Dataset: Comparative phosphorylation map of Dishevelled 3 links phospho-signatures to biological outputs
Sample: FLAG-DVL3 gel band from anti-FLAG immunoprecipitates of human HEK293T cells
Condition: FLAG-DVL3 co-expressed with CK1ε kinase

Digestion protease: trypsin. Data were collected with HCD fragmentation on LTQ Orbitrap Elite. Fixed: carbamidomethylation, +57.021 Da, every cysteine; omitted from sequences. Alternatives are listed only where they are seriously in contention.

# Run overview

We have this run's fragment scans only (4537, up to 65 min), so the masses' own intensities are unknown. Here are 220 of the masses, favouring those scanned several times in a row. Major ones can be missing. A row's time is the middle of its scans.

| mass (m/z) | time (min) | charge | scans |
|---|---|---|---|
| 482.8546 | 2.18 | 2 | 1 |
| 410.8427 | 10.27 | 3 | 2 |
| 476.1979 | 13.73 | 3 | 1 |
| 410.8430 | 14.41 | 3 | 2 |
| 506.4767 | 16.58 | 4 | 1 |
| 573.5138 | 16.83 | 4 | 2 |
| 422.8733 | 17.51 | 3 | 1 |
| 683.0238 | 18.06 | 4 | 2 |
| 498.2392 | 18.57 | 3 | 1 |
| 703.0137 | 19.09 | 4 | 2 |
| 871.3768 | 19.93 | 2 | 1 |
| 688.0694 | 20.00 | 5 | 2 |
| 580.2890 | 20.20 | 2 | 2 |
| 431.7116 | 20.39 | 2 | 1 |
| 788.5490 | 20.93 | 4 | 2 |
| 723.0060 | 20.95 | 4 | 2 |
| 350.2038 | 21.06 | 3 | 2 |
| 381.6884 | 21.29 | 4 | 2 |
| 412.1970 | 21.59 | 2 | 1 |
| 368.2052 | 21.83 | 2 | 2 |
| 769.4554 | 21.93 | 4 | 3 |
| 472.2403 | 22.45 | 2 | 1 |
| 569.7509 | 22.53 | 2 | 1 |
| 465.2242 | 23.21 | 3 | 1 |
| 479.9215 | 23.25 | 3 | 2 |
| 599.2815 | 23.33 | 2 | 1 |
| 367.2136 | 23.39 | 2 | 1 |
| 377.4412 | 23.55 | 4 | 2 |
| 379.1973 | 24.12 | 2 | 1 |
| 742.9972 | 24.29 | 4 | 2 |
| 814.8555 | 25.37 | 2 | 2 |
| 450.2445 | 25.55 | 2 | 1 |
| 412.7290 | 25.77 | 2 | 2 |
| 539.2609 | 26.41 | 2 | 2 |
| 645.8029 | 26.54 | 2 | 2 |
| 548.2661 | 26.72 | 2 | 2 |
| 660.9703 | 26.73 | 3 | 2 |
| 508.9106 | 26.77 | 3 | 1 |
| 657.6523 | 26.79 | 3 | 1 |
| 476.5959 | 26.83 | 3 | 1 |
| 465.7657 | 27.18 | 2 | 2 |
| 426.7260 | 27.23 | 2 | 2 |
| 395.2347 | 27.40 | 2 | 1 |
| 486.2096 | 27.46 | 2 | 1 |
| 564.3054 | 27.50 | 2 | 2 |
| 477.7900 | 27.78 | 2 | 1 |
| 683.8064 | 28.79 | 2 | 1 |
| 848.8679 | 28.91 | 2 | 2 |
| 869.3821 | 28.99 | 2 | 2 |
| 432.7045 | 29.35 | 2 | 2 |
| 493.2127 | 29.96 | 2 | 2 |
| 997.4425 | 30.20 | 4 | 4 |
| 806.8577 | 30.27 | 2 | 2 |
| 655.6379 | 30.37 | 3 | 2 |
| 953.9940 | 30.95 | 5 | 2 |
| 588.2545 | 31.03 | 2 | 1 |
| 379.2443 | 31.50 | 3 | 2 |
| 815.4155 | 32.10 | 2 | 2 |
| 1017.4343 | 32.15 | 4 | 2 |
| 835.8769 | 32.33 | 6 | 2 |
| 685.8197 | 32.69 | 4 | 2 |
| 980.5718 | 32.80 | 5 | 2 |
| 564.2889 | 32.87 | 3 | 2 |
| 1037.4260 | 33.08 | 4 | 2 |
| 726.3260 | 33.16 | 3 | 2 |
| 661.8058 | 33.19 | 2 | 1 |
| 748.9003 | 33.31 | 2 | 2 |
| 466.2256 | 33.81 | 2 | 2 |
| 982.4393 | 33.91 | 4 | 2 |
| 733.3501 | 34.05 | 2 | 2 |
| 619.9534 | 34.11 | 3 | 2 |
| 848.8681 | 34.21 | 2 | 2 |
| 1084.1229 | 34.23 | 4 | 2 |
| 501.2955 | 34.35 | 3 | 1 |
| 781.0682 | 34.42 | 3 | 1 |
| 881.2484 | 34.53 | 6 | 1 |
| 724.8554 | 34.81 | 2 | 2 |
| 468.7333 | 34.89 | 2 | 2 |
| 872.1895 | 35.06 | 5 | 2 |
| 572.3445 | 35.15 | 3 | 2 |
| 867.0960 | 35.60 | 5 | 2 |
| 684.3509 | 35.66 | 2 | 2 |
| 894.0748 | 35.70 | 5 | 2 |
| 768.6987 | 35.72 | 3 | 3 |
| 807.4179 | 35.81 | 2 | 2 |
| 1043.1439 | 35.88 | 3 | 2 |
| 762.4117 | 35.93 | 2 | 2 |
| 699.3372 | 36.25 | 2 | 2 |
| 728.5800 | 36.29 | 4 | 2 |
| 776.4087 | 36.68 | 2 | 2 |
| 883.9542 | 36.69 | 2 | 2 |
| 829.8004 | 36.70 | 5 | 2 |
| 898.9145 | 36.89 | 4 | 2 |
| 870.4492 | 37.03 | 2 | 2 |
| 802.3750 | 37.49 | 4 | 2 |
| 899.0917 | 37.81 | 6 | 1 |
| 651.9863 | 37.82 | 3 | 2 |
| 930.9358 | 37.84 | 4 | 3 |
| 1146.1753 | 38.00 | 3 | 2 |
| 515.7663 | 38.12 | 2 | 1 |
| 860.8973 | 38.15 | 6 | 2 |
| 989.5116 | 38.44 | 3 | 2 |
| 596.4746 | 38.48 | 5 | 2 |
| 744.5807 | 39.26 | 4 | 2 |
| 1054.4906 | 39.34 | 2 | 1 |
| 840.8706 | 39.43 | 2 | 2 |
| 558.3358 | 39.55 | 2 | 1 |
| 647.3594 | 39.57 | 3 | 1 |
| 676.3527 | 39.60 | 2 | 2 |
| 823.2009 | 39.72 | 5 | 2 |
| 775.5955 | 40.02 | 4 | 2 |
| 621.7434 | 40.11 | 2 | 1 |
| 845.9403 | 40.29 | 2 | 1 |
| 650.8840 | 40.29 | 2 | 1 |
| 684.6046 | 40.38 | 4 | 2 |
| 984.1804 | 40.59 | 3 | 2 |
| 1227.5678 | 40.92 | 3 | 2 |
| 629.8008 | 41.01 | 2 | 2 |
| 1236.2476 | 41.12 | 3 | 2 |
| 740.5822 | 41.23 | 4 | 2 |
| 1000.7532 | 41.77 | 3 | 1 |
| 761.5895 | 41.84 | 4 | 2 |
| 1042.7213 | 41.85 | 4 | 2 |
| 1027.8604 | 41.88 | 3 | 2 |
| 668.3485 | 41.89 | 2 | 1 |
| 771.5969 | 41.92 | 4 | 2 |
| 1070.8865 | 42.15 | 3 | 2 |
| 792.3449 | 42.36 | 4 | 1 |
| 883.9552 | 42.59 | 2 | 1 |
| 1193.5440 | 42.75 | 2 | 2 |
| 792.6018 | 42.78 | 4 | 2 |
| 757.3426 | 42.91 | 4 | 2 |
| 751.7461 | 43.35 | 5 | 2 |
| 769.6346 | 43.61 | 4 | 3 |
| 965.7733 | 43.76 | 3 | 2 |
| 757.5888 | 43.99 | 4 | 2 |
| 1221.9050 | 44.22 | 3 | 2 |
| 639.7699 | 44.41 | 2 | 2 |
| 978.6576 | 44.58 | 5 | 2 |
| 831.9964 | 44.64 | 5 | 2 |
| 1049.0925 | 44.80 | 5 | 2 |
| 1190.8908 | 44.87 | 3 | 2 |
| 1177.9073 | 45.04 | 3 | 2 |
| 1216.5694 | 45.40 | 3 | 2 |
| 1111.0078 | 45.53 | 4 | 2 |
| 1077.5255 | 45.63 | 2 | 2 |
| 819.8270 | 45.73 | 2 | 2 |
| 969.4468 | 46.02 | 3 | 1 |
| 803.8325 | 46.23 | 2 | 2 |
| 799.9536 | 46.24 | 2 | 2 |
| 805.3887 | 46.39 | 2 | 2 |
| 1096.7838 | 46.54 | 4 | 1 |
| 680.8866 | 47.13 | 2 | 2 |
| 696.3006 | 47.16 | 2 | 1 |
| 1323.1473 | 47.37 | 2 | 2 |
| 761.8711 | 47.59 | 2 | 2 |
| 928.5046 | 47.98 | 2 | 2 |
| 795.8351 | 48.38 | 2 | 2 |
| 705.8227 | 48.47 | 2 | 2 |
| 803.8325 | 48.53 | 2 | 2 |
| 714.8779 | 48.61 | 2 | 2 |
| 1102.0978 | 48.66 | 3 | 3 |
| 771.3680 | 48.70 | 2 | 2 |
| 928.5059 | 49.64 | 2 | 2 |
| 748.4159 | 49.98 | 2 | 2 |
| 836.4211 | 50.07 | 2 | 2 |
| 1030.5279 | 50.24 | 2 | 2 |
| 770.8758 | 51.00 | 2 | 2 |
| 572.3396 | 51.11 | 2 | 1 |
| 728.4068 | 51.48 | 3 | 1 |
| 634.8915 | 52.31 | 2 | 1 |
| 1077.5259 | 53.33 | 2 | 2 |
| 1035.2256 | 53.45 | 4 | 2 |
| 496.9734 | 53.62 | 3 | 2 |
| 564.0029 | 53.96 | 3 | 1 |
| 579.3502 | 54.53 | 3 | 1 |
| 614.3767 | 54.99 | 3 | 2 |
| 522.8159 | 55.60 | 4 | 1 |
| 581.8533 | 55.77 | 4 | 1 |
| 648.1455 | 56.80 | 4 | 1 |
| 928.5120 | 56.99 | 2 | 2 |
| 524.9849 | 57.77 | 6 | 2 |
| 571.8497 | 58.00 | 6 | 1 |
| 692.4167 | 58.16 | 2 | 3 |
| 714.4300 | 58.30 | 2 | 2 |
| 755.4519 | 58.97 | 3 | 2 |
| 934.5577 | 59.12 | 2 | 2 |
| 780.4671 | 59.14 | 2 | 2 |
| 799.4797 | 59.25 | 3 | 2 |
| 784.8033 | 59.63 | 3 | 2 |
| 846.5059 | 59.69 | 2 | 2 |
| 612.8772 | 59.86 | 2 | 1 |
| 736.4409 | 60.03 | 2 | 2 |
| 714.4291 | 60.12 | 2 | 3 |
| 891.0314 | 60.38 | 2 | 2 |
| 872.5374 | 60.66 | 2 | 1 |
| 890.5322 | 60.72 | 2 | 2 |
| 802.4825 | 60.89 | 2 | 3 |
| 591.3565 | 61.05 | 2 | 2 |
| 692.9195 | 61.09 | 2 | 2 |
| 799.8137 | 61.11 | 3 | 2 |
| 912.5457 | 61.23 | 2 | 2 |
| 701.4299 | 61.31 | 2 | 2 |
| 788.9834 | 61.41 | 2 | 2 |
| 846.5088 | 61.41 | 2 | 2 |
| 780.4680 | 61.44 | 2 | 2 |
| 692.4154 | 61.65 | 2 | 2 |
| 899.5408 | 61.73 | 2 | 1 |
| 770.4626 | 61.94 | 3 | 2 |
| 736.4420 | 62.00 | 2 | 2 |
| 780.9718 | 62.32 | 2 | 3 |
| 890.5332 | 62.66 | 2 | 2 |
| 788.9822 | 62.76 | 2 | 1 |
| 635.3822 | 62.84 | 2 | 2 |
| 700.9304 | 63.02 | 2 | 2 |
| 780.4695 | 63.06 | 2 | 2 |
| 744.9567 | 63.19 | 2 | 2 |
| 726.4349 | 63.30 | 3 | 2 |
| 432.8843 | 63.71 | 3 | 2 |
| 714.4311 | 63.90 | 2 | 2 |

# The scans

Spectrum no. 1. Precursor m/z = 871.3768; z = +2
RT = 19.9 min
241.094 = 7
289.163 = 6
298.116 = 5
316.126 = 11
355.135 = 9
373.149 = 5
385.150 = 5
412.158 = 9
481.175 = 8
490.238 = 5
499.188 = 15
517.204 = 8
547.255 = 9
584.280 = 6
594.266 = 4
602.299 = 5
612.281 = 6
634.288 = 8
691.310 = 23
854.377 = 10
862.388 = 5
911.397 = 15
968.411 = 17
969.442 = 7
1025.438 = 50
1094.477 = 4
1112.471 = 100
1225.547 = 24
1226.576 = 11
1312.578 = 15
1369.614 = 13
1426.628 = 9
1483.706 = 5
Interpreted peaks: b4-H2O (241.09) | y3 (289.16) | b5-H2O (298.12) | b5 (316.13) | b6-H2O (355.14) | b6 (373.15) | b7-H2O (412.16) | y6 (490.24) | b8-H2O (499.19) | b8 (517.20) | y7 (547.26) | b9-H2O (612.28) | y8 (634.29) | y9 (691.31) | y10 (854.38) | precursor-H2O++ (862.39) | y11 (911.40) | y12 (968.41) | y13 (1025.44) | y14-H2O (1094.48) | y14 (1112.47) | y15 (1225.55) | y16 (1312.58) | y17 (1369.61) | y18 (1426.63)
Likeliest peptide: GGSGGGGSISGGGYGSGGGSGGR
Posterior probability: 99%

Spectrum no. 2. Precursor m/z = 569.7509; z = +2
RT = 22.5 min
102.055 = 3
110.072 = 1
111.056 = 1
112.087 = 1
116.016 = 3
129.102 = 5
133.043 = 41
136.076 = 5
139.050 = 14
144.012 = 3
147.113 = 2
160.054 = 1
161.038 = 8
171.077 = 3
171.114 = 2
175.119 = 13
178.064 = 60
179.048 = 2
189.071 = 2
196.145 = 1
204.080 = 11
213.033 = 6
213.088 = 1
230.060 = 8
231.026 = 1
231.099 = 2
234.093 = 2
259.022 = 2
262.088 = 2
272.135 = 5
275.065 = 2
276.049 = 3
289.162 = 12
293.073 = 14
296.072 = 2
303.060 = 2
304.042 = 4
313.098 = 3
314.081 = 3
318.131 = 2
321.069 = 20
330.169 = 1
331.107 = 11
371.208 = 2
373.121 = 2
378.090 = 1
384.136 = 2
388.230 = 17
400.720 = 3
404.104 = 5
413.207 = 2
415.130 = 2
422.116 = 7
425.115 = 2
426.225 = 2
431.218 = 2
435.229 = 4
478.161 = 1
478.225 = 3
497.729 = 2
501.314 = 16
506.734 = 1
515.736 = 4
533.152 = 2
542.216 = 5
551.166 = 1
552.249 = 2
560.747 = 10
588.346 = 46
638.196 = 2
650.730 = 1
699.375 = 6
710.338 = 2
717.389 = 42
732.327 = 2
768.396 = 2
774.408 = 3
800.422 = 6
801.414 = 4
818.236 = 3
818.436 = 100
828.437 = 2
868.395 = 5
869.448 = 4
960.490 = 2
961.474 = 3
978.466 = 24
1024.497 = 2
Interpreted peaks: immonium E (102.06) | immonium R-NH3 (112.09) | a1 (133.04) | y1 (175.12) | internal TE-H2O (213.09) | internal TE (231.10) | y2-NH3 (272.14) | y2 (289.16) | a2 (293.07) | b2-H2O (303.06) | internal TES (318.13) | b2 (321.07) | internal ESL (330.17) | y3-NH3 (371.21) | y3 (388.23) | y7-H2O++ (400.72) | b3-H2O (404.10) | b3 (422.12) | internal CTES (478.16) | y4 (501.31) | b4-H2O (533.15) | precursor-H2O++ (560.75) | y5 (588.35) | b5 (638.20) | y6-H2O (699.38) | y6 (717.39) | y7-H2O (800.42) | y7-NH3 (801.41) | y7 (818.44) | y8 (978.47)
Likeliest peptide: CCTESLVNR
Posterior probability: 99%

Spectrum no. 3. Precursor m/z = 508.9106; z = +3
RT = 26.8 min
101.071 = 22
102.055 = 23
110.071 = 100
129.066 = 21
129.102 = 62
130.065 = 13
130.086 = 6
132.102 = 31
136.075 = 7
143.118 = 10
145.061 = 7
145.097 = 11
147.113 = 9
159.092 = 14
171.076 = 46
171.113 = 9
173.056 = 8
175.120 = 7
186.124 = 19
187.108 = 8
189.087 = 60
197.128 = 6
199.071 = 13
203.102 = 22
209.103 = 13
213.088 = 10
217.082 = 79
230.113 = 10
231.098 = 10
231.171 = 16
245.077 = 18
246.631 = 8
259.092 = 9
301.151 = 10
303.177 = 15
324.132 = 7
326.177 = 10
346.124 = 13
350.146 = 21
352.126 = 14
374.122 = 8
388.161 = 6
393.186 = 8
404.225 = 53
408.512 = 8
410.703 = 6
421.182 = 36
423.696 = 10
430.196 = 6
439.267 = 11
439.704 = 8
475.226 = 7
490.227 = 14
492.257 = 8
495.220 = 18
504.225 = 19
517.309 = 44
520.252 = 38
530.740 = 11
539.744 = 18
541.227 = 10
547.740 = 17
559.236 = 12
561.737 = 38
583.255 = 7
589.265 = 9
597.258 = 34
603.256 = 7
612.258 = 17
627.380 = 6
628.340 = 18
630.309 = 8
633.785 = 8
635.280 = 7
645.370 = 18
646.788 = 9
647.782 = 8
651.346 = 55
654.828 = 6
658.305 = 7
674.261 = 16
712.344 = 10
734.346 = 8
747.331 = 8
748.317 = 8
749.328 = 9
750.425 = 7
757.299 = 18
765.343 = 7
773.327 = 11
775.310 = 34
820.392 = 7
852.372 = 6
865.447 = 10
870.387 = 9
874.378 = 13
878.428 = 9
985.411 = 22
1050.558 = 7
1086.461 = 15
Interpreted peaks: immonium E (102.06) | immonium H (110.07) | y1 (132.10) | a2 (189.09) | b2-H2O (199.07) | b2 (217.08) | y2 (231.17) | internal GKD (301.15) | internal DHA (324.13) | y6++ (326.18) | b3 (346.12) | internal PDH (350.15) | internal DEE (374.12) | b7++ (388.16) | internal PDHA (421.18) | internal EGKD (430.20) | y4 (439.27) | y13+++ (475.23) | internal PDHAV (520.25) | b11-H2O++ (603.26) | b11++ (612.26) | b12++ (647.78) | y6 (651.35) | y12++ (654.83) | y13++ (712.34) | b7-H2O (757.30) | b7 (775.31) | y8 (865.45) | b8 (874.38) | y10 (1050.56) | b10 (1086.46)
Likeliest peptide: TDEEGKDVPDHAVL
Posterior probability: 99%

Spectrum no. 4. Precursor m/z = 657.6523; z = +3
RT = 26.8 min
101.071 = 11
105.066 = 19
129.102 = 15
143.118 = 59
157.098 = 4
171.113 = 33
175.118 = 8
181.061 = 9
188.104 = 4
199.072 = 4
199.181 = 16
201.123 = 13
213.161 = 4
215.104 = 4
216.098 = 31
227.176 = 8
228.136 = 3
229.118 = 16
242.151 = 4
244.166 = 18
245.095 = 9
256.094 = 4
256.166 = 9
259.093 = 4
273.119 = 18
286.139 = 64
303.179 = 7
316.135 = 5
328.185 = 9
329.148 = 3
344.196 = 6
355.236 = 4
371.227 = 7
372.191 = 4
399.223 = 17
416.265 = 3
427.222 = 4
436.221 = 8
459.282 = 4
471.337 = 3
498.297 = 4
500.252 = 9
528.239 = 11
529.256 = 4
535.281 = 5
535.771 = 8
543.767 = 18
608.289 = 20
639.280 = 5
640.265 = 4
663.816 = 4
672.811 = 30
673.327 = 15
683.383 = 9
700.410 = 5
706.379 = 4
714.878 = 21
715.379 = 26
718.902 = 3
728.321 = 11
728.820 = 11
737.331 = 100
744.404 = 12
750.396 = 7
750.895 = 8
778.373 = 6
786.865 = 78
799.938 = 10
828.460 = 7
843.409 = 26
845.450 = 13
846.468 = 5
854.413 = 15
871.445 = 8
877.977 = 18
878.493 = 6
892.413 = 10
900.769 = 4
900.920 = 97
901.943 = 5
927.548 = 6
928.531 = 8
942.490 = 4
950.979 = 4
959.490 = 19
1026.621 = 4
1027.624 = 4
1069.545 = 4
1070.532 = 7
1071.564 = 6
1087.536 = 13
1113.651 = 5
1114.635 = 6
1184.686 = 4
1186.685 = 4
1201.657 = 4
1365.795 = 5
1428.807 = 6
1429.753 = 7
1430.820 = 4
Interpreted peaks: immonium Q (101.07) | a2 (143.12) | b2 (171.11) | y1 (175.12) | internal DL-CO (201.12) | internal LV (213.16) | internal VD (215.10) | internal SGA (216.10) | internal DL (229.12) | internal EE (259.09) | b3 (286.14) | internal VDL (328.19) | a4 (371.23) | b4 (399.22) | y7++ (436.22) | y3 (459.28) | b5 (498.30) | y9++ (500.25) | y10++ (543.77) | y11++ (608.29) | y12++ (672.81) | y13-H2O++ (728.32) | y13-NH3++ (728.82) | y13++ (737.33) | y14++ (786.87) | y15++ (843.41) | y7-NH3 (854.41) | y7 (871.45) | y16-NH3++ (892.41) | y16++ (900.92)
Likeliest peptide: AVDLVEEESGAPGEEQRR
Posterior probability: 99%

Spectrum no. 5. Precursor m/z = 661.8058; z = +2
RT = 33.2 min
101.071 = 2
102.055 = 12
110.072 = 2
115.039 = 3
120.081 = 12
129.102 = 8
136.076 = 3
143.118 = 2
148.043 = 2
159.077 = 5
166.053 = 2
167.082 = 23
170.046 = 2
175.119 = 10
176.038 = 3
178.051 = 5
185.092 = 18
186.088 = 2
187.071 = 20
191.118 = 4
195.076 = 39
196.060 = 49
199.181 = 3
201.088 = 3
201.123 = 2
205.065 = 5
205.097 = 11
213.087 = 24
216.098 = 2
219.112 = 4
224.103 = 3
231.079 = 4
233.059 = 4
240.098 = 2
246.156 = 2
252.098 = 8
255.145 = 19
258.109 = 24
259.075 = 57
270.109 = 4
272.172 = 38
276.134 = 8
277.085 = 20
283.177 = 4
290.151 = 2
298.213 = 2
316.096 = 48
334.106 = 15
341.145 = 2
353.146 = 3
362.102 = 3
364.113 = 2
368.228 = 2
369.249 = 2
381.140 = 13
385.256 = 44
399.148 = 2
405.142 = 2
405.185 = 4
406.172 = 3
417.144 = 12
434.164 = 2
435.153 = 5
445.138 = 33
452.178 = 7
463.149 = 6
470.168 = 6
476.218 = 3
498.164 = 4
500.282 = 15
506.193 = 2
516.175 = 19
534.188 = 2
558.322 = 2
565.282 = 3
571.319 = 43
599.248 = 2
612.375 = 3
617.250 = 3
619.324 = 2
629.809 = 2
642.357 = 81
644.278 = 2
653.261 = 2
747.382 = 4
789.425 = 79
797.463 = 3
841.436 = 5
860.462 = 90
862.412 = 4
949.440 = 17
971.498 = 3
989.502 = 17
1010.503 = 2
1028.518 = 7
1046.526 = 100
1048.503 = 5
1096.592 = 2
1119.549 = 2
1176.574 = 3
Interpreted peaks: a1 (102.06) | immonium F (120.08) | internal GE-CO (159.08) | y1 (175.12) | internal GE (187.07) | internal AF-CO (191.12) | internal EA (201.09) | internal M(+15.99)G (205.07) | b2-CH4SO (213.09) | internal AF (219.11) | internal GEA-H2O (240.10) | y2-NH3 (255.15) | internal GEA (258.11) | b2-H2O (259.08) | b3-CH4SO (270.11) | y2 (272.17) | b2 (277.09) | internal AFA (290.15) | b3-H2O (316.10) | b3 (334.11) | y3-NH3 (368.23) | y3 (385.26) | b4-CH4SO (399.15) | internal M(+15.99)GEA (405.14) | a4 (435.15) | b4-H2O (445.14) | b4 (463.15) | y4 (500.28) | a5 (506.19) | b5-H2O (516.18) | b5 (534.19) | y5 (571.32) | precursor-CH4SO++ (629.81) | y6 (642.36) | y7 (789.43) | y8 (860.46) | y9-H2O (971.50) | y9 (989.50) | y10-H2O (1028.52) | y10 (1046.53)
Likeliest peptide: EM(+15.99)GEAFAADIPR
Posterior probability: 99%

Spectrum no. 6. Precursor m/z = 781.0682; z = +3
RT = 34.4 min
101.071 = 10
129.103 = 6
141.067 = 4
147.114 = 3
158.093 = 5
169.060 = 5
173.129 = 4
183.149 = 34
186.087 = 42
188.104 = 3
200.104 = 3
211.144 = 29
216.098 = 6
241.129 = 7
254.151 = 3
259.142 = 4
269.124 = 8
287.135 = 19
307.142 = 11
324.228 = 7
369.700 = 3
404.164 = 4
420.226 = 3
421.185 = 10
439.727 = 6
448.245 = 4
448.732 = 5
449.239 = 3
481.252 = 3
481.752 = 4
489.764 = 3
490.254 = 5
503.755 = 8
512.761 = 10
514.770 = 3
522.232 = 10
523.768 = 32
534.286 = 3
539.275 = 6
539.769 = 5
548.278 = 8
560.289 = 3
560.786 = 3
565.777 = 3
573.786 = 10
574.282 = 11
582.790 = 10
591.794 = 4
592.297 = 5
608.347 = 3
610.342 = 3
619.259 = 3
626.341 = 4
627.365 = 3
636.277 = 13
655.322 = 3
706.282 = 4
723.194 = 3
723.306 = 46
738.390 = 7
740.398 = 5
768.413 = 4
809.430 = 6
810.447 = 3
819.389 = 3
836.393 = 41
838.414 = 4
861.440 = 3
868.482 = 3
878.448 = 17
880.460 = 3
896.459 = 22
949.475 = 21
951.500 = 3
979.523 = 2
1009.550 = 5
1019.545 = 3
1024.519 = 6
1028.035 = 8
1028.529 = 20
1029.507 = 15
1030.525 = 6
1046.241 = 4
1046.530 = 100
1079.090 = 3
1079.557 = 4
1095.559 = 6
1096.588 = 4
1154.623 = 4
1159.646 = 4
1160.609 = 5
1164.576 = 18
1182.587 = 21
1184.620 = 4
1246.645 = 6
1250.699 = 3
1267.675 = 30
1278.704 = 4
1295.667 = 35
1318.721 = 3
Interpreted peaks: immonium Q (101.07) | y1-H2O (129.10) | y1 (147.11) | a2 (158.09) | b2-NH3 (169.06) | internal LP-CO (183.15) | b2 (186.09) | internal NT-CO (188.10) | internal QA (200.10) | internal LP (211.14) | internal NT (216.10) | a3 (259.14) | b3-H2O (269.12) | b3 (287.14) | y2 (307.14) | internal LPL (324.23) | y3-NH3 (404.16) | y3 (421.19) | b8-H2O++ (439.73) | b8++ (448.73) | b9-H2O++ (503.76) | b9++ (512.76) | y9-H2O++ (514.77) | y4 (522.23) | y9++ (523.77) | b10-H2O++ (539.28) | b10-NH3++ (539.77) | b10++ (548.28) | b11-H2O++ (582.79) | b11++ (591.79) | b11++ isotope (592.30) | y5 (636.28) | b6 (655.32) | y6-NH3 (706.28) | y6 (723.31) | internal PDRLQQ (738.39) | y7 (836.39) | b8-H2O (878.45) | b8 (896.46) | y8 (949.48) | b9 (1024.52) | y18++ (1028.04) | y9-H2O (1028.53) | y9-NH3 (1029.51) | y9 (1046.53) | b10 (1095.56) | b11-H2O (1164.58) | b11 (1182.59) | y11 (1246.65) | a12 (1267.68) | b12 (1295.67)
Likeliest peptide: ANTPDRLQQASLPLLSNTNCK
Posterior probability: 99%

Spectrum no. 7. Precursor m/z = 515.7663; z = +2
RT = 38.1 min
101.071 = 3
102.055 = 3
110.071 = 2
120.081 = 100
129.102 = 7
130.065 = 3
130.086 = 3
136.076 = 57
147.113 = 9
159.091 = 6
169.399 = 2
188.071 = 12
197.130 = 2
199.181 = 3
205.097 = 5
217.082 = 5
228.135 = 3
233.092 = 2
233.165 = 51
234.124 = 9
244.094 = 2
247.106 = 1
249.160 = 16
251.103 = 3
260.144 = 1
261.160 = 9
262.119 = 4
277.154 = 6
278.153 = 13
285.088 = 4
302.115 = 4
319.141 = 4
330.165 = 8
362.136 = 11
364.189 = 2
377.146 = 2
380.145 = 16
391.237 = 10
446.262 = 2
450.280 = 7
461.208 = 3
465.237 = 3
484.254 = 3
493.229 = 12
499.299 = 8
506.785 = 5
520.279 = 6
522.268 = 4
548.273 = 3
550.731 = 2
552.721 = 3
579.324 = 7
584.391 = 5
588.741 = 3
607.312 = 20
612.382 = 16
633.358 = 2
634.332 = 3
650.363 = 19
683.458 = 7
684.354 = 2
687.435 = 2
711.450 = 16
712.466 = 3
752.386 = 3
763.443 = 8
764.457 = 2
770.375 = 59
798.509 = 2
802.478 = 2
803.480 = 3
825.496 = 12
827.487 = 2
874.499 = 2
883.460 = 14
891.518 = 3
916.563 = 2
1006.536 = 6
Interpreted peaks: immonium E (102.06) | immonium F (120.08) | y1-H2O (129.10) | y1-NH3 (130.09) | immonium Y (136.08) | y1 (147.11) | internal SE (217.08) | internal YS-H2O (233.09) | a2 (233.17) | internal LY-CO (249.16) | internal YS (251.10) | y2-H2O (260.14) | b2 (261.16) | internal LY (277.15) | y2 (278.15) | internal SEL (330.17) | internal YSE-H2O (362.14) | internal LYS (364.19) | internal YSE (380.15) | y3 (391.24) | internal SELM (461.21) | internal LYSE (493.23) | y4 (520.28) | y5 (607.31) | y6 (770.38) | y7 (883.46)
Likeliest peptide: FLYSELMK
Posterior probability: 99%

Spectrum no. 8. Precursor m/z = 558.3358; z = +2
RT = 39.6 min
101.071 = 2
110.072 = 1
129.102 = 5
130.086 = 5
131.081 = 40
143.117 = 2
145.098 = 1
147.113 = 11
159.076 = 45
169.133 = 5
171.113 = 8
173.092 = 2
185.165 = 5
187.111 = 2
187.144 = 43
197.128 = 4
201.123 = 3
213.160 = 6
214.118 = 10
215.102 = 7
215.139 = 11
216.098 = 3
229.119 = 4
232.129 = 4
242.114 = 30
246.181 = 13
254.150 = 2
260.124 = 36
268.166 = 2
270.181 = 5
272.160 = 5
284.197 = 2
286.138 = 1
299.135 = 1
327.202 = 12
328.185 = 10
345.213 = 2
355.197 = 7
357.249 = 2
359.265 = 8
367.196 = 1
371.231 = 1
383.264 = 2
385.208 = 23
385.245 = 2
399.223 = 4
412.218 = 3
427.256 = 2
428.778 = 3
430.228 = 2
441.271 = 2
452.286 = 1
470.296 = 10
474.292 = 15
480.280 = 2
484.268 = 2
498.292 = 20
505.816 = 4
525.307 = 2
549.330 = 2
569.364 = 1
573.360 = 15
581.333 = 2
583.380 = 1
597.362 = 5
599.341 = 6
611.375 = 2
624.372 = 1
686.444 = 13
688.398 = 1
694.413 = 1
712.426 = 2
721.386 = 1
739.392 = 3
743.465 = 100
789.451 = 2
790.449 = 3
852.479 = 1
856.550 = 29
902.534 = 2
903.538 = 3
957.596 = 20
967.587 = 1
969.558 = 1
Interpreted peaks: y1-H2O (129.10) | y1-NH3 (130.09) | a2 (131.08) | internal LG-CO (143.12) | internal AT-CO (145.10) | y1 (147.11) | b2 (159.08) | internal LG (171.11) | internal AT (173.09) | internal LV-CO (185.17) | internal TL-CO (187.14) | internal TL-H2O (197.13) | internal DI-CO (201.12) | internal LV (213.16) | internal VD (215.10) | internal TL (215.14) | internal DI (229.12) | a3 (232.13) | b3-H2O (242.11) | y2 (246.18) | internal TLG-H2O (254.15) | b3 (260.12) | internal GLV (270.18) | internal TLG (272.16) | internal LGL (284.20) | internal LVD (328.19) | b4-H2O (355.20) | y3 (359.27) | internal LGLV (383.26) | internal GLVD (385.21) | internal TLGL (385.25) | b5-H2O (412.22) | internal VDIV (427.26) | y8++ (428.78) | b5 (430.23) | internal LVDI (441.27) | y9-H2O++ (470.30) | y4 (474.29) | y10-H2O++ (505.82) | b6-H2O (525.31) | precursor-H2O++ (549.33) | y5 (573.36) | b7-H2O (624.37) | y6 (686.44) | b8-H2O (739.39) | y7 (743.47) | b9-H2O (852.48) | y8 (856.55) | y9 (957.60) | b10 (969.56)
Likeliest peptide: SATLGLVDIVK
Posterior probability: 99%

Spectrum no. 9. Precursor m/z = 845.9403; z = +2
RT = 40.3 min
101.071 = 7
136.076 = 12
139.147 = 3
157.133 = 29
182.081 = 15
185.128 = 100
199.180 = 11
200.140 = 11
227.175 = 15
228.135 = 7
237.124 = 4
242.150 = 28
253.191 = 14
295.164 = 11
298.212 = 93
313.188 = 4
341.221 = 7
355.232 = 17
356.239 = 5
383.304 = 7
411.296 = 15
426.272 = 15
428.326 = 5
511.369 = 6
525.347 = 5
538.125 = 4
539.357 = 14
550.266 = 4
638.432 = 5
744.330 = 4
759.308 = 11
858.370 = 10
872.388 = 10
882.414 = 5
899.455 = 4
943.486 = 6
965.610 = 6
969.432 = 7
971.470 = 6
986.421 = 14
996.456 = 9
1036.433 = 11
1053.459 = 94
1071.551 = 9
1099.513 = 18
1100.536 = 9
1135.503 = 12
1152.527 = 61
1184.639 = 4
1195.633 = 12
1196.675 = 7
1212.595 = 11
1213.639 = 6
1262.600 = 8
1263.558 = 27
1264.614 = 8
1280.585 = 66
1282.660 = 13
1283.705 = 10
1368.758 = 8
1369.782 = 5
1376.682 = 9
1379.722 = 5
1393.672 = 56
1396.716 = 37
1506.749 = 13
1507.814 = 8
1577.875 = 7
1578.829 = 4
Interpreted peaks: immonium Q (101.07) | immonium Y (136.08) | a2 (157.13) | y1 (182.08) | b2 (185.13) | internal IL-CO (199.18) | internal QV-CO (200.14) | internal IL (227.18) | internal QV (228.14) | internal LQ (242.15) | y2 (295.16) | b3 (298.21) | internal LQV (341.22) | internal ILQ (355.23) | a4 (383.30) | b4 (411.30) | internal AILQ (426.27) | b5 (539.36) | y9-NH3 (1036.43) | y9 (1053.46) | y10-NH3 (1135.50) | y10 (1152.53) | b11 (1195.63) | y11-NH3 (1263.56) | y11 (1280.59) | y12 (1393.67) | b13 (1396.72) | y13 (1506.75)
Likeliest peptide: LAILQVGNRDDSNLY
Posterior probability: 99%

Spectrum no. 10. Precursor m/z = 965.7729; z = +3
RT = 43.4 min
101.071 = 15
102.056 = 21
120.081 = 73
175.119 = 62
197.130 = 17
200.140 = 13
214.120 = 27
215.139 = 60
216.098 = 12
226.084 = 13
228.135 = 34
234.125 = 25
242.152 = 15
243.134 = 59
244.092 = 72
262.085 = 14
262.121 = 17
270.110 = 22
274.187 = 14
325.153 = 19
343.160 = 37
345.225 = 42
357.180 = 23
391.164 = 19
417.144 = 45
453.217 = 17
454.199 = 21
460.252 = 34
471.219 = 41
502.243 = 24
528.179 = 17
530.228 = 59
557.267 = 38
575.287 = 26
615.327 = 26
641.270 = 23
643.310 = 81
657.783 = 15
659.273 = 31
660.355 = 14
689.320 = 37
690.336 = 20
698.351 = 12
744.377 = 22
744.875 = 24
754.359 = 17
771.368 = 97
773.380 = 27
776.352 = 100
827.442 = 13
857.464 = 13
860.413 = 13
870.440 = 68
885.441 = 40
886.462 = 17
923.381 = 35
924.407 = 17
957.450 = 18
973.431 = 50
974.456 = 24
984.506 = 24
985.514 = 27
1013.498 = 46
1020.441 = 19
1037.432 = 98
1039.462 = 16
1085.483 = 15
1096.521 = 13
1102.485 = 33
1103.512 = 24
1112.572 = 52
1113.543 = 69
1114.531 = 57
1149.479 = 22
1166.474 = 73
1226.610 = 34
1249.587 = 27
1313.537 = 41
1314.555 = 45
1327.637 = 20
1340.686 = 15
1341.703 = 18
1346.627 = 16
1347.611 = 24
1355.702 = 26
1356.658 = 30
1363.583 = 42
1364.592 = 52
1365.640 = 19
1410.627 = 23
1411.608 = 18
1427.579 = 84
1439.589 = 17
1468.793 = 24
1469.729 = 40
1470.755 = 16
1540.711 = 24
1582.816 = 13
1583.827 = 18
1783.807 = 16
Interpreted peaks: immonium Q (101.07) | immonium E (102.06) | immonium F (120.08) | y1 (175.12) | a2 (215.14) | b2 (243.13) | internal PGD (270.11) | y2 (274.19) | internal VNE-H2O (325.15) | internal VNE (343.16) | y3 (345.23) | internal NEI (357.18) | internal NFE (391.16) | internal PGDM(+15.99) (417.14) | y4 (460.25) | internal QVNE (471.22) | internal PGDM(+15.99)L (530.23) | y5-H2O (557.27) | internal PGDM(+15.99)LL (643.31) | b6 (659.27) | y6 (689.32) | y7 (776.35) | b8 (885.44) | y8 (923.38) | y9-CH4SO (973.43) | b9 (1013.50) | y9 (1037.43) | b10 (1112.57) | y10 (1166.47) | b11 (1226.61) | y11 (1313.54) | y12-CH4SO (1363.58) | y12-CH4SO isotope (1364.59) | y12 (1427.58)
Likeliest peptide: IEPGDM(+15.99)LLQVNEINFENM(+15.99)SNDDAVR
Posterior probability: 98%

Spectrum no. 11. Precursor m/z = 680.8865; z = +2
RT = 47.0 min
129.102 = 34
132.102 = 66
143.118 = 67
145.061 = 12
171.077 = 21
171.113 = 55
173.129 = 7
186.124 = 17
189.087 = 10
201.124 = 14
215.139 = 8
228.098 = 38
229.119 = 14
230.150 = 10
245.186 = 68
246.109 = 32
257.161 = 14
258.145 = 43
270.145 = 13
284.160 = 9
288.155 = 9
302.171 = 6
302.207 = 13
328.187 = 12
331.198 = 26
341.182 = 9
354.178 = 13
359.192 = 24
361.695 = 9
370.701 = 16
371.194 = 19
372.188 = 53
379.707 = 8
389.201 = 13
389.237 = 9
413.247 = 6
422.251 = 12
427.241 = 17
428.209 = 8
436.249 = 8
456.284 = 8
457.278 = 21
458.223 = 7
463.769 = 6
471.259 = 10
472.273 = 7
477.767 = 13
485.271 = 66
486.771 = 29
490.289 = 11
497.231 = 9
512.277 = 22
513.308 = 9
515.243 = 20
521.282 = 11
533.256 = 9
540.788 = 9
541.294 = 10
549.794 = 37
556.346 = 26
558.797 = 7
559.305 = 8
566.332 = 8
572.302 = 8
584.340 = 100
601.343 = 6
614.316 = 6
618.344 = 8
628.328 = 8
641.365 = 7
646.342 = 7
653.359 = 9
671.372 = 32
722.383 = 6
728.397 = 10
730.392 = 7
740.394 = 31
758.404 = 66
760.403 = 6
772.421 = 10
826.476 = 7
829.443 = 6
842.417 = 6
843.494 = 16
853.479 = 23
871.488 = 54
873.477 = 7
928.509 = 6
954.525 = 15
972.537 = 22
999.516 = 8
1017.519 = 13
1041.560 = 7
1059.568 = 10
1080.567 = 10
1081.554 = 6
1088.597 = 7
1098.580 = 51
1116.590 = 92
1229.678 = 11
Interpreted peaks: y1 (132.10) | internal GL-CO (143.12) | internal SG (145.06) | internal TS-H2O (171.08) | internal GL (171.11) | internal SL-CO (173.13) | internal GK (186.12) | internal TS (189.09) | internal SL (201.12) | internal LT (215.14) | internal TSG-H2O (228.10) | internal DL (229.12) | y2 (245.19) | internal TSG (246.11) | b3 (257.16) | internal SGL (258.15) | internal SSL-H2O (270.15) | internal SLT-H2O (284.16) | internal SSL (288.16) | internal SLT (302.17) | y3 (302.21) | internal DLV (328.19) | b4-H2O (354.18) | internal LTSG (359.19) | b8-H2O++ (370.70) | b8-NH3++ (371.19) | b4 (372.19) | b8++ (379.71) | internal SSLT (389.20) | y4 (389.24) | b9-H2O++ (427.24) | b9++ (436.25) | internal KDLV (456.28) | a5 (457.28) | y5-H2O (472.27) | b10-H2O++ (477.77) | b5 (485.27) | b10++ (486.77) | y5 (490.29) | b11-H2O++ (521.28) | b12-H2O++ (549.79) | a6 (556.35) | b12++ (558.80) | b6-H2O (566.33) | b6 (584.34) | b7-H2O (653.36) | b7 (671.37) | b8-H2O (740.39) | b8 (758.40) | a9 (843.49) | b9-H2O (853.48) | b9 (871.49) | b10-H2O (954.53) | b10 (972.54) | b11-H2O (1041.56) | b11 (1059.57) | a12 (1088.60) | b12-H2O (1098.58) | b12 (1116.59) | b13 (1229.68)
Likeliest peptide: AGKDLVSSLTSGLL
Posterior probability: 99%

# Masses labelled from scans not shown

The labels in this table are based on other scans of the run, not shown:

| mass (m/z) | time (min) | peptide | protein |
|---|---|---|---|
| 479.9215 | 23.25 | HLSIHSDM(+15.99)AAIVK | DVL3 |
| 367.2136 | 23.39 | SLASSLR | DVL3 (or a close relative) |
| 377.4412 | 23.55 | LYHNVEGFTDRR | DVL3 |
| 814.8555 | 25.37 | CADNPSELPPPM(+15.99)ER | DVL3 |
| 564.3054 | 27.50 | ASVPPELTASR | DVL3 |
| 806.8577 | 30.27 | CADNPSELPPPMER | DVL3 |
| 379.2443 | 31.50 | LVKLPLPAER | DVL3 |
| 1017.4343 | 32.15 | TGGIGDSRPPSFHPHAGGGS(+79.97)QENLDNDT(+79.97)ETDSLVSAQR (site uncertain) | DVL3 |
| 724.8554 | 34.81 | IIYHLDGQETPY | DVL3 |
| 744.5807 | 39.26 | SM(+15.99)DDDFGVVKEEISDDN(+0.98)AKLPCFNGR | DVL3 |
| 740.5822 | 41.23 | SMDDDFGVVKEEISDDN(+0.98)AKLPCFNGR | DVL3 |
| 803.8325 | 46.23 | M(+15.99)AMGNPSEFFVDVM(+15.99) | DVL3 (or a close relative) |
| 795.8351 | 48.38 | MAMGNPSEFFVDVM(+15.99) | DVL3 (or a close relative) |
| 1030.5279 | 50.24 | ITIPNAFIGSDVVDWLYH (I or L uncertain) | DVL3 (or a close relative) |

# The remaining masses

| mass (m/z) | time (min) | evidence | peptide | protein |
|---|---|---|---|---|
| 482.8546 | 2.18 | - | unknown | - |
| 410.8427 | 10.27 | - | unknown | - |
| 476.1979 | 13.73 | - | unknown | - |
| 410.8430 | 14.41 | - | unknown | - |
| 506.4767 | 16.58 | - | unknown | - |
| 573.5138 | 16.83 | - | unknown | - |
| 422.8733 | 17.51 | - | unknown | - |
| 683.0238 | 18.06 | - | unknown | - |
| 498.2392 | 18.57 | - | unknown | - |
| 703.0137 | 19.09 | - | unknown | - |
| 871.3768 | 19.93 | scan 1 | GGSGGGGSISGGGYGSGGGSGGR | KRT2 (or a close relative), a contaminant |
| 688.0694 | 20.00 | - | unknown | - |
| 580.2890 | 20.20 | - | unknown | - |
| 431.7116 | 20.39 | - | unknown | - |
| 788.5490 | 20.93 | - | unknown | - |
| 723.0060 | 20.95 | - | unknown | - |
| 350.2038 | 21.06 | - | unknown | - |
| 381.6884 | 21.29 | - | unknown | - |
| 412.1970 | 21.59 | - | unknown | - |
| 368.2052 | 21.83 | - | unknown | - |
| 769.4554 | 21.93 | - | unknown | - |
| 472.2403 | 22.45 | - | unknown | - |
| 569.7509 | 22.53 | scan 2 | CCTESLVNR | ALB of Bos taurus, a contaminant |
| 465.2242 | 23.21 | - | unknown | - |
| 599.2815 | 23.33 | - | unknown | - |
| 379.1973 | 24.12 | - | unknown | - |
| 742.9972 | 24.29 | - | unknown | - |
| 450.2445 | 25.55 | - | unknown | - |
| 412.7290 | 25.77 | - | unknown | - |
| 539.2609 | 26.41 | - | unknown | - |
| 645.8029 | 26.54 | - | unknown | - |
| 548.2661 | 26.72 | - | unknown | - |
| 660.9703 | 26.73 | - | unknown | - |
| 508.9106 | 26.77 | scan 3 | TDEEGKDVPDHAVL | HNRNPUL1 |
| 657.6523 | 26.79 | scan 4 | AVDLVEEESGAPGEEQRR | DHX16 |
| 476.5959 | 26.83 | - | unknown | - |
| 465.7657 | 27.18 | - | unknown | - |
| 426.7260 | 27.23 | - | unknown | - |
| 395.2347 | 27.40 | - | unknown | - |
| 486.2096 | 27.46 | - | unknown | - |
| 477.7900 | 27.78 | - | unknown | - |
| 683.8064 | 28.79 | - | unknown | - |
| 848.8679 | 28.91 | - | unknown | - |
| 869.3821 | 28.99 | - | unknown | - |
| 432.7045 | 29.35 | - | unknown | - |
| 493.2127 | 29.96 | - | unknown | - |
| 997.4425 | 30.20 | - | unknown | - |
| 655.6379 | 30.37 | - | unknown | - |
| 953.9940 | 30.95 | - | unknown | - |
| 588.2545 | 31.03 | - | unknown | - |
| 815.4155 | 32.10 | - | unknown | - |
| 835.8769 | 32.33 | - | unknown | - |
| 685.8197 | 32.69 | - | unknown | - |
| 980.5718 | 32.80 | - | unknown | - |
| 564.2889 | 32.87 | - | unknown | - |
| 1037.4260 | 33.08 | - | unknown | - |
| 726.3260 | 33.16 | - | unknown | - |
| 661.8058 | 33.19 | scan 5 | EM(+15.99)GEAFAADIPR | AP2A1 |
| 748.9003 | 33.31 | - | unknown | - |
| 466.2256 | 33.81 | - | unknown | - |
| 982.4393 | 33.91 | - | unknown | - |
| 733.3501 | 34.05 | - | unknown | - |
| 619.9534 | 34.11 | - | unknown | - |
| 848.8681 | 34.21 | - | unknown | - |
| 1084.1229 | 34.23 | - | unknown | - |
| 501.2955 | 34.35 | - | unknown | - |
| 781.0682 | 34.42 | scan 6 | ANTPDRLQQASLPLLSNTNCK | Chymotrypsinogen A (P00766) of Bos taurus, a contaminant |
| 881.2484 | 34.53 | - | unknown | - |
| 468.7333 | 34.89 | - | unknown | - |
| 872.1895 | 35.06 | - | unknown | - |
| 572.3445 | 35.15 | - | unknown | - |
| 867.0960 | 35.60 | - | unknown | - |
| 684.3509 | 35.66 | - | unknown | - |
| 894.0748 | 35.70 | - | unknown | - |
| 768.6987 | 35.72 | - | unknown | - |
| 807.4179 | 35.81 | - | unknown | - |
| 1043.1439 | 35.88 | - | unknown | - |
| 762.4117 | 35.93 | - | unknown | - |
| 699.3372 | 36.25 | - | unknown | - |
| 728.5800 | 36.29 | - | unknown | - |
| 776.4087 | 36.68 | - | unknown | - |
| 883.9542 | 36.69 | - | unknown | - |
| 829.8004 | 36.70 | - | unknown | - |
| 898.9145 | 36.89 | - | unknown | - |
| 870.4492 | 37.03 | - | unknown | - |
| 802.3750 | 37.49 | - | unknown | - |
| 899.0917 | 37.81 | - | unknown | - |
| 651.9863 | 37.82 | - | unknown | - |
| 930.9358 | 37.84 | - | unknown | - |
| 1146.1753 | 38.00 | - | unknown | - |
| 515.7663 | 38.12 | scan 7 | FLYSELMK | ADAR |
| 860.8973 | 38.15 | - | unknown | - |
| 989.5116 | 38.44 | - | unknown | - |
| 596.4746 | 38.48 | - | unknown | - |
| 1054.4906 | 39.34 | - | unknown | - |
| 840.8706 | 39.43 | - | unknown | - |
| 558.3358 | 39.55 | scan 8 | SATLGLVDIVK | PARP1 |
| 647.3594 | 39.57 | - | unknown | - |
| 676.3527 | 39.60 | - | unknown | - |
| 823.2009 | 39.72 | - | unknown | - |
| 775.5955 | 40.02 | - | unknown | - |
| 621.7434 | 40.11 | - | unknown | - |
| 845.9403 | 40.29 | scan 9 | LAILQVGNRDDSNLY | MTHFD1 |
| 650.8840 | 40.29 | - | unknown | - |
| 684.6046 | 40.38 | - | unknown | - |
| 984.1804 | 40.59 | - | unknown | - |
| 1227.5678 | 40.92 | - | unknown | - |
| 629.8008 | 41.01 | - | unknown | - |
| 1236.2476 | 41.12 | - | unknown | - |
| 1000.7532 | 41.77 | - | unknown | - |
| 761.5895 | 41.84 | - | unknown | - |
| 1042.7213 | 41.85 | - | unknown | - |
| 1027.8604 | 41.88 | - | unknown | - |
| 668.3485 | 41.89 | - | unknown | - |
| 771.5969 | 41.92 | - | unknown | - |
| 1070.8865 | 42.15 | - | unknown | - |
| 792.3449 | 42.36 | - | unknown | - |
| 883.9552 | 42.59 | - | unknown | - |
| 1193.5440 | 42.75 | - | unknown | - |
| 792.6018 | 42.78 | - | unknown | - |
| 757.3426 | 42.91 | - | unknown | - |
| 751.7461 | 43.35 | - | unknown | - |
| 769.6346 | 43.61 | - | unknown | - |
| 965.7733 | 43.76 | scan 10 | IEPGDM(+15.99)LLQVNEINFENM(+15.99)SNDDAVR | DVL3 |
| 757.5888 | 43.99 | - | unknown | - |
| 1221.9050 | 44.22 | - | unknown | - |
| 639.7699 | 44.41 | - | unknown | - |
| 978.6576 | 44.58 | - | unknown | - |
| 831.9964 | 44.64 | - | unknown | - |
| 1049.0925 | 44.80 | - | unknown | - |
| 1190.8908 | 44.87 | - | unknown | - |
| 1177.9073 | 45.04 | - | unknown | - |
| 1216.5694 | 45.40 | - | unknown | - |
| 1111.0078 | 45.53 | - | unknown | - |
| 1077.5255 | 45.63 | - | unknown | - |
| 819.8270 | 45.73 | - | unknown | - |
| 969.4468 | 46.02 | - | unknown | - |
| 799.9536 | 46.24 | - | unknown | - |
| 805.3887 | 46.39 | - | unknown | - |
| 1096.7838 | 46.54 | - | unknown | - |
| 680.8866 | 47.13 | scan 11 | AGKDLVSSLTSGLL | ACLY |
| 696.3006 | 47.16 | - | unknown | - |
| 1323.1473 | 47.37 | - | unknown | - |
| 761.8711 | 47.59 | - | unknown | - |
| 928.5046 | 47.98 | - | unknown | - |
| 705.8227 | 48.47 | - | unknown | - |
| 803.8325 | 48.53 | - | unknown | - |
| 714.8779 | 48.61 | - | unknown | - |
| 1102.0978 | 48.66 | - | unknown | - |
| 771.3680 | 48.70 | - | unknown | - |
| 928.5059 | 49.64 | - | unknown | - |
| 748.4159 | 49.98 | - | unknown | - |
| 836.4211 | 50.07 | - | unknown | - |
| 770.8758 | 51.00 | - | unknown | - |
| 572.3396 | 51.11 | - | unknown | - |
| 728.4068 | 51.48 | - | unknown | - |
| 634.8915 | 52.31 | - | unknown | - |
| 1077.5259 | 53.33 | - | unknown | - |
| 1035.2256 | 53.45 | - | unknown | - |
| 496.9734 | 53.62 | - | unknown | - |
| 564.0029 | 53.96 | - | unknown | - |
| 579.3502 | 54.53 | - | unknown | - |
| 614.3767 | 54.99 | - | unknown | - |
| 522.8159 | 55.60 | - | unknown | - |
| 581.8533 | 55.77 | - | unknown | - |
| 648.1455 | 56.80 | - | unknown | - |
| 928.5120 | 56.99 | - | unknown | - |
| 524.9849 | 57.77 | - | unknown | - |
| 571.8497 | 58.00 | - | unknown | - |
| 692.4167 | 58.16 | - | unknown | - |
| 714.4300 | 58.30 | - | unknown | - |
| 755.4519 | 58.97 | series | likely a PEG-type polymer or detergent, one of a series with steps of C2H4O | - |
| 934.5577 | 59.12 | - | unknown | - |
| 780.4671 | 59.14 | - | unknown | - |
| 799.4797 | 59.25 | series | likely a PEG-type polymer or detergent, one of a series with steps of C2H4O | - |
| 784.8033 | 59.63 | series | likely a PEG-type polymer or detergent, one of a series with steps of C2H4O | - |
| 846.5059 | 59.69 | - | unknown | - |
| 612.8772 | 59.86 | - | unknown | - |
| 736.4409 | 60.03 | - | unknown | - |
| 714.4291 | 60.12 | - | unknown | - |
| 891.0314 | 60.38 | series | likely a PEG-type polymer or detergent, one of a series with steps of C2H4O | - |
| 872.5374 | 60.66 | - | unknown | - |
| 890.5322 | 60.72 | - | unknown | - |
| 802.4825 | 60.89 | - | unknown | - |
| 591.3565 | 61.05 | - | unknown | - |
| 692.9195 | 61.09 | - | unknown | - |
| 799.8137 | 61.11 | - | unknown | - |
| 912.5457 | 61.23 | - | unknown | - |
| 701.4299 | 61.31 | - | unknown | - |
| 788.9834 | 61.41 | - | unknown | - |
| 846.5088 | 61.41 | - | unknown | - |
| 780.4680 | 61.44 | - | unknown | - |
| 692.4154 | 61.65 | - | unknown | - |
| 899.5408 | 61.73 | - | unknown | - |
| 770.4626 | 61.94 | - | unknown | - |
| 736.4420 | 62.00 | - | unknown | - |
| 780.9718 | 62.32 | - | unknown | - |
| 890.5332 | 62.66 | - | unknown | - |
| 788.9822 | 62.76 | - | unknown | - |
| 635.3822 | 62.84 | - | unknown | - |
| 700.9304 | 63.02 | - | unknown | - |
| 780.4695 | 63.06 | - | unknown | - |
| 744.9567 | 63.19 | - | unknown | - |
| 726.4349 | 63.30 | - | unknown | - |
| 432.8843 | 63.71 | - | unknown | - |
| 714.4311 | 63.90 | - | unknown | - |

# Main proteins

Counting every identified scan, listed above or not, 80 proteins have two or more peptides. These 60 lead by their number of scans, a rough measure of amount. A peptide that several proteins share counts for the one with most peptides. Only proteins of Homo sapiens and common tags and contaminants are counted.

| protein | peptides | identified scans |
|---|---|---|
| Segment polarity protein dishevelled homolog DVL-3 (DVL3, Q92997) | 71 | 119 |
| ATP-citrate synthase (ACLY, P53396) | 45 | 51 |
| Heterogeneous nuclear ribonucleoprotein U-like protein 1 (HNRNPUL1, Q9BUJ2) | 36 | 45 |
| Heterogeneous nuclear ribonucleoprotein U (HNRNPU, Q00839) | 36 | 40 |
| Transcription intermediary factor 1-beta (TRIM28, Q13263) | 27 | 35 |
| Poly [ADP-ribose] polymerase 1 (PARP1, P09874) | 29 | 29 |
| Chymotrypsinogen A (P00766, Bos taurus), a common contaminant | 23 | 25 |
| DNA replication licensing factor MCM3 (MCM3, P25205) | 23 | 23 |
| C-1-tetrahydrofolate synthase, cytoplasmic (MTHFD1, P11586) | 20 | 20 |
| Keratin, type II cytoskeletal 1 (KRT1, P04264), a common contaminant | 20 | 20 |
| Pre-mRNA-splicing factor CWC22 homolog (CWC22, Q9HCG8) | 17 | 17 |
| Trifunctional purine biosynthetic protein adenosine-3 (GART, P22102) | 16 | 17 |
| Exosome complex exonuclease RRP44 (DIS3, Q9Y2L1) | 16 | 16 |
| AP-2 complex subunit alpha-1 (AP2A1, O95782) | 15 | 16 |
| AP-2 complex subunit alpha-2 (AP2A2, O94973) | 15 | 16 |
| Eukaryotic translation initiation factor 3 subunit C (EIF3C, Q99613) | 15 | 15 |
| Staphylococcal nuclease domain-containing protein 1 (SND1, Q7KZF4) | 14 | 15 |
| Keratin, type I cytoskeletal 10 (KRT10, P13645), a common contaminant | 14 | 15 |
| Double-stranded RNA-specific adenosine deaminase (ADAR, P55265) | 13 | 14 |
| 116 kDa U5 small nuclear ribonucleoprotein component (EFTUD2, Q15029) | 13 | 13 |
| Albumin (ALB, P02769, Bos taurus), a common contaminant | 12 | 12 |
| Keratin, type I cytoskeletal 9 (KRT9, P35527), a common contaminant | 11 | 11 |
| Heat shock protein 105 kDa (HSPH1, Q92598) | 11 | 11 |
| DNA replication licensing factor MCM6 (MCM6, Q14566) | 10 | 10 |
| Matrin-3 (MATR3, P43243) | 9 | 10 |
| Ubiquitin-ribosomal protein eL40 fusion protein (UBA52, P62987) (or a close relative) | 7 | 10 |
| Keratin, type II cytoskeletal 2 epidermal (KRT2, P35908), a common contaminant | 9 | 9 |
| Pre-mRNA-splicing factor ATP-dependent RNA helicase DHX16 (DHX16, O60231) | 8 | 9 |
| Bromodomain-containing protein 2 (BRD2, P25440) | 8 | 9 |
| Casein kinase I isoform epsilon (CSNK1E, P49674) | 8 | 8 |
| Pre-mRNA-processing factor 6 (PRPF6, O94906) | 6 | 6 |
| Serrate RNA effector molecule homolog (SRRT, Q9BXP5) | 6 | 6 |
| Isoleucine--tRNA ligase, mitochondrial (IARS2, Q9NSE4) | 6 | 6 |
| Rho guanine nucleotide exchange factor 2 (ARHGEF2, Q92974) | 6 | 6 |
| Exosome RNA helicase MTR4 (MTREX, P42285) | 6 | 6 |
| Trypsin (P00761, Sus scrofa), a common contaminant | 6 | 6 |
| Interleukin enhancer-binding factor 3 (ILF3, Q12906) | 5 | 6 |
| Cell division cycle 5-like protein (CDC5L, Q99459) | 5 | 5 |
| Alanine--tRNA ligase, cytoplasmic (AARS1, P49588) | 5 | 5 |
| DNA mismatch repair protein Msh2 (MSH2, P43246) | 5 | 5 |
| RNA cytidine acetyltransferase (NAT10, Q9H0A0) | 5 | 5 |
| Protein MCM10 homolog (MCM10, Q7L590) | 4 | 4 |
| RNA-binding protein FUS (FUS, P35637) | 4 | 4 |
| Kinesin-1 heavy chain (KIF5B, P33176) | 4 | 4 |
| NF-X1-type zinc finger protein NFXL1 (NFXL1, Q6ZNB6) | 4 | 4 |
| Heat shock 70 kDa protein 4 (HSPA4, P34932) | 4 | 4 |
| Serine protease 1 (PRSS1, P00760, Bos taurus), a common contaminant | 4 | 4 |
| DNA-directed RNA polymerase I subunit RPA2 (POLR1B, Q9H9Y6) | 3 | 3 |
| Sodium/potassium-transporting ATPase subunit alpha-1 (ATP1A1, P05023) | 3 | 3 |
| Neutral alpha-glucosidase AB (GANAB, Q14697) | 3 | 3 |
| Peptidyl-prolyl cis-trans isomerase G (PPIG, Q13427) | 3 | 3 |
| RNA cytosine C(5)-methyltransferase NSUN2 (NSUN2, Q08J23) | 3 | 3 |
| Inositol polyphosphate 5-phosphatase OCRL (OCRL, Q01968) | 3 | 3 |
| E3 ubiquitin-protein ligase BRE1A (RNF20, Q5VTR2) | 3 | 3 |
| La-related protein 4 (LARP4, Q71RC2) | 3 | 3 |
| General vesicular transport factor p115 (USO1, O60763) | 3 | 3 |
| Nucleolar and coiled-body phosphoprotein 1 (NOLC1, Q14978) | 3 | 3 |
| Hexokinase-1 (HK1, P19367) | 3 | 3 |
| tRNA (34-2'-O)-methyltransferase regulator WDR6 (WDR6, Q9NNW5) | 3 | 3 |
| YTH domain-containing protein 1 (YTHDC1, Q96MU7) | 3 | 3 |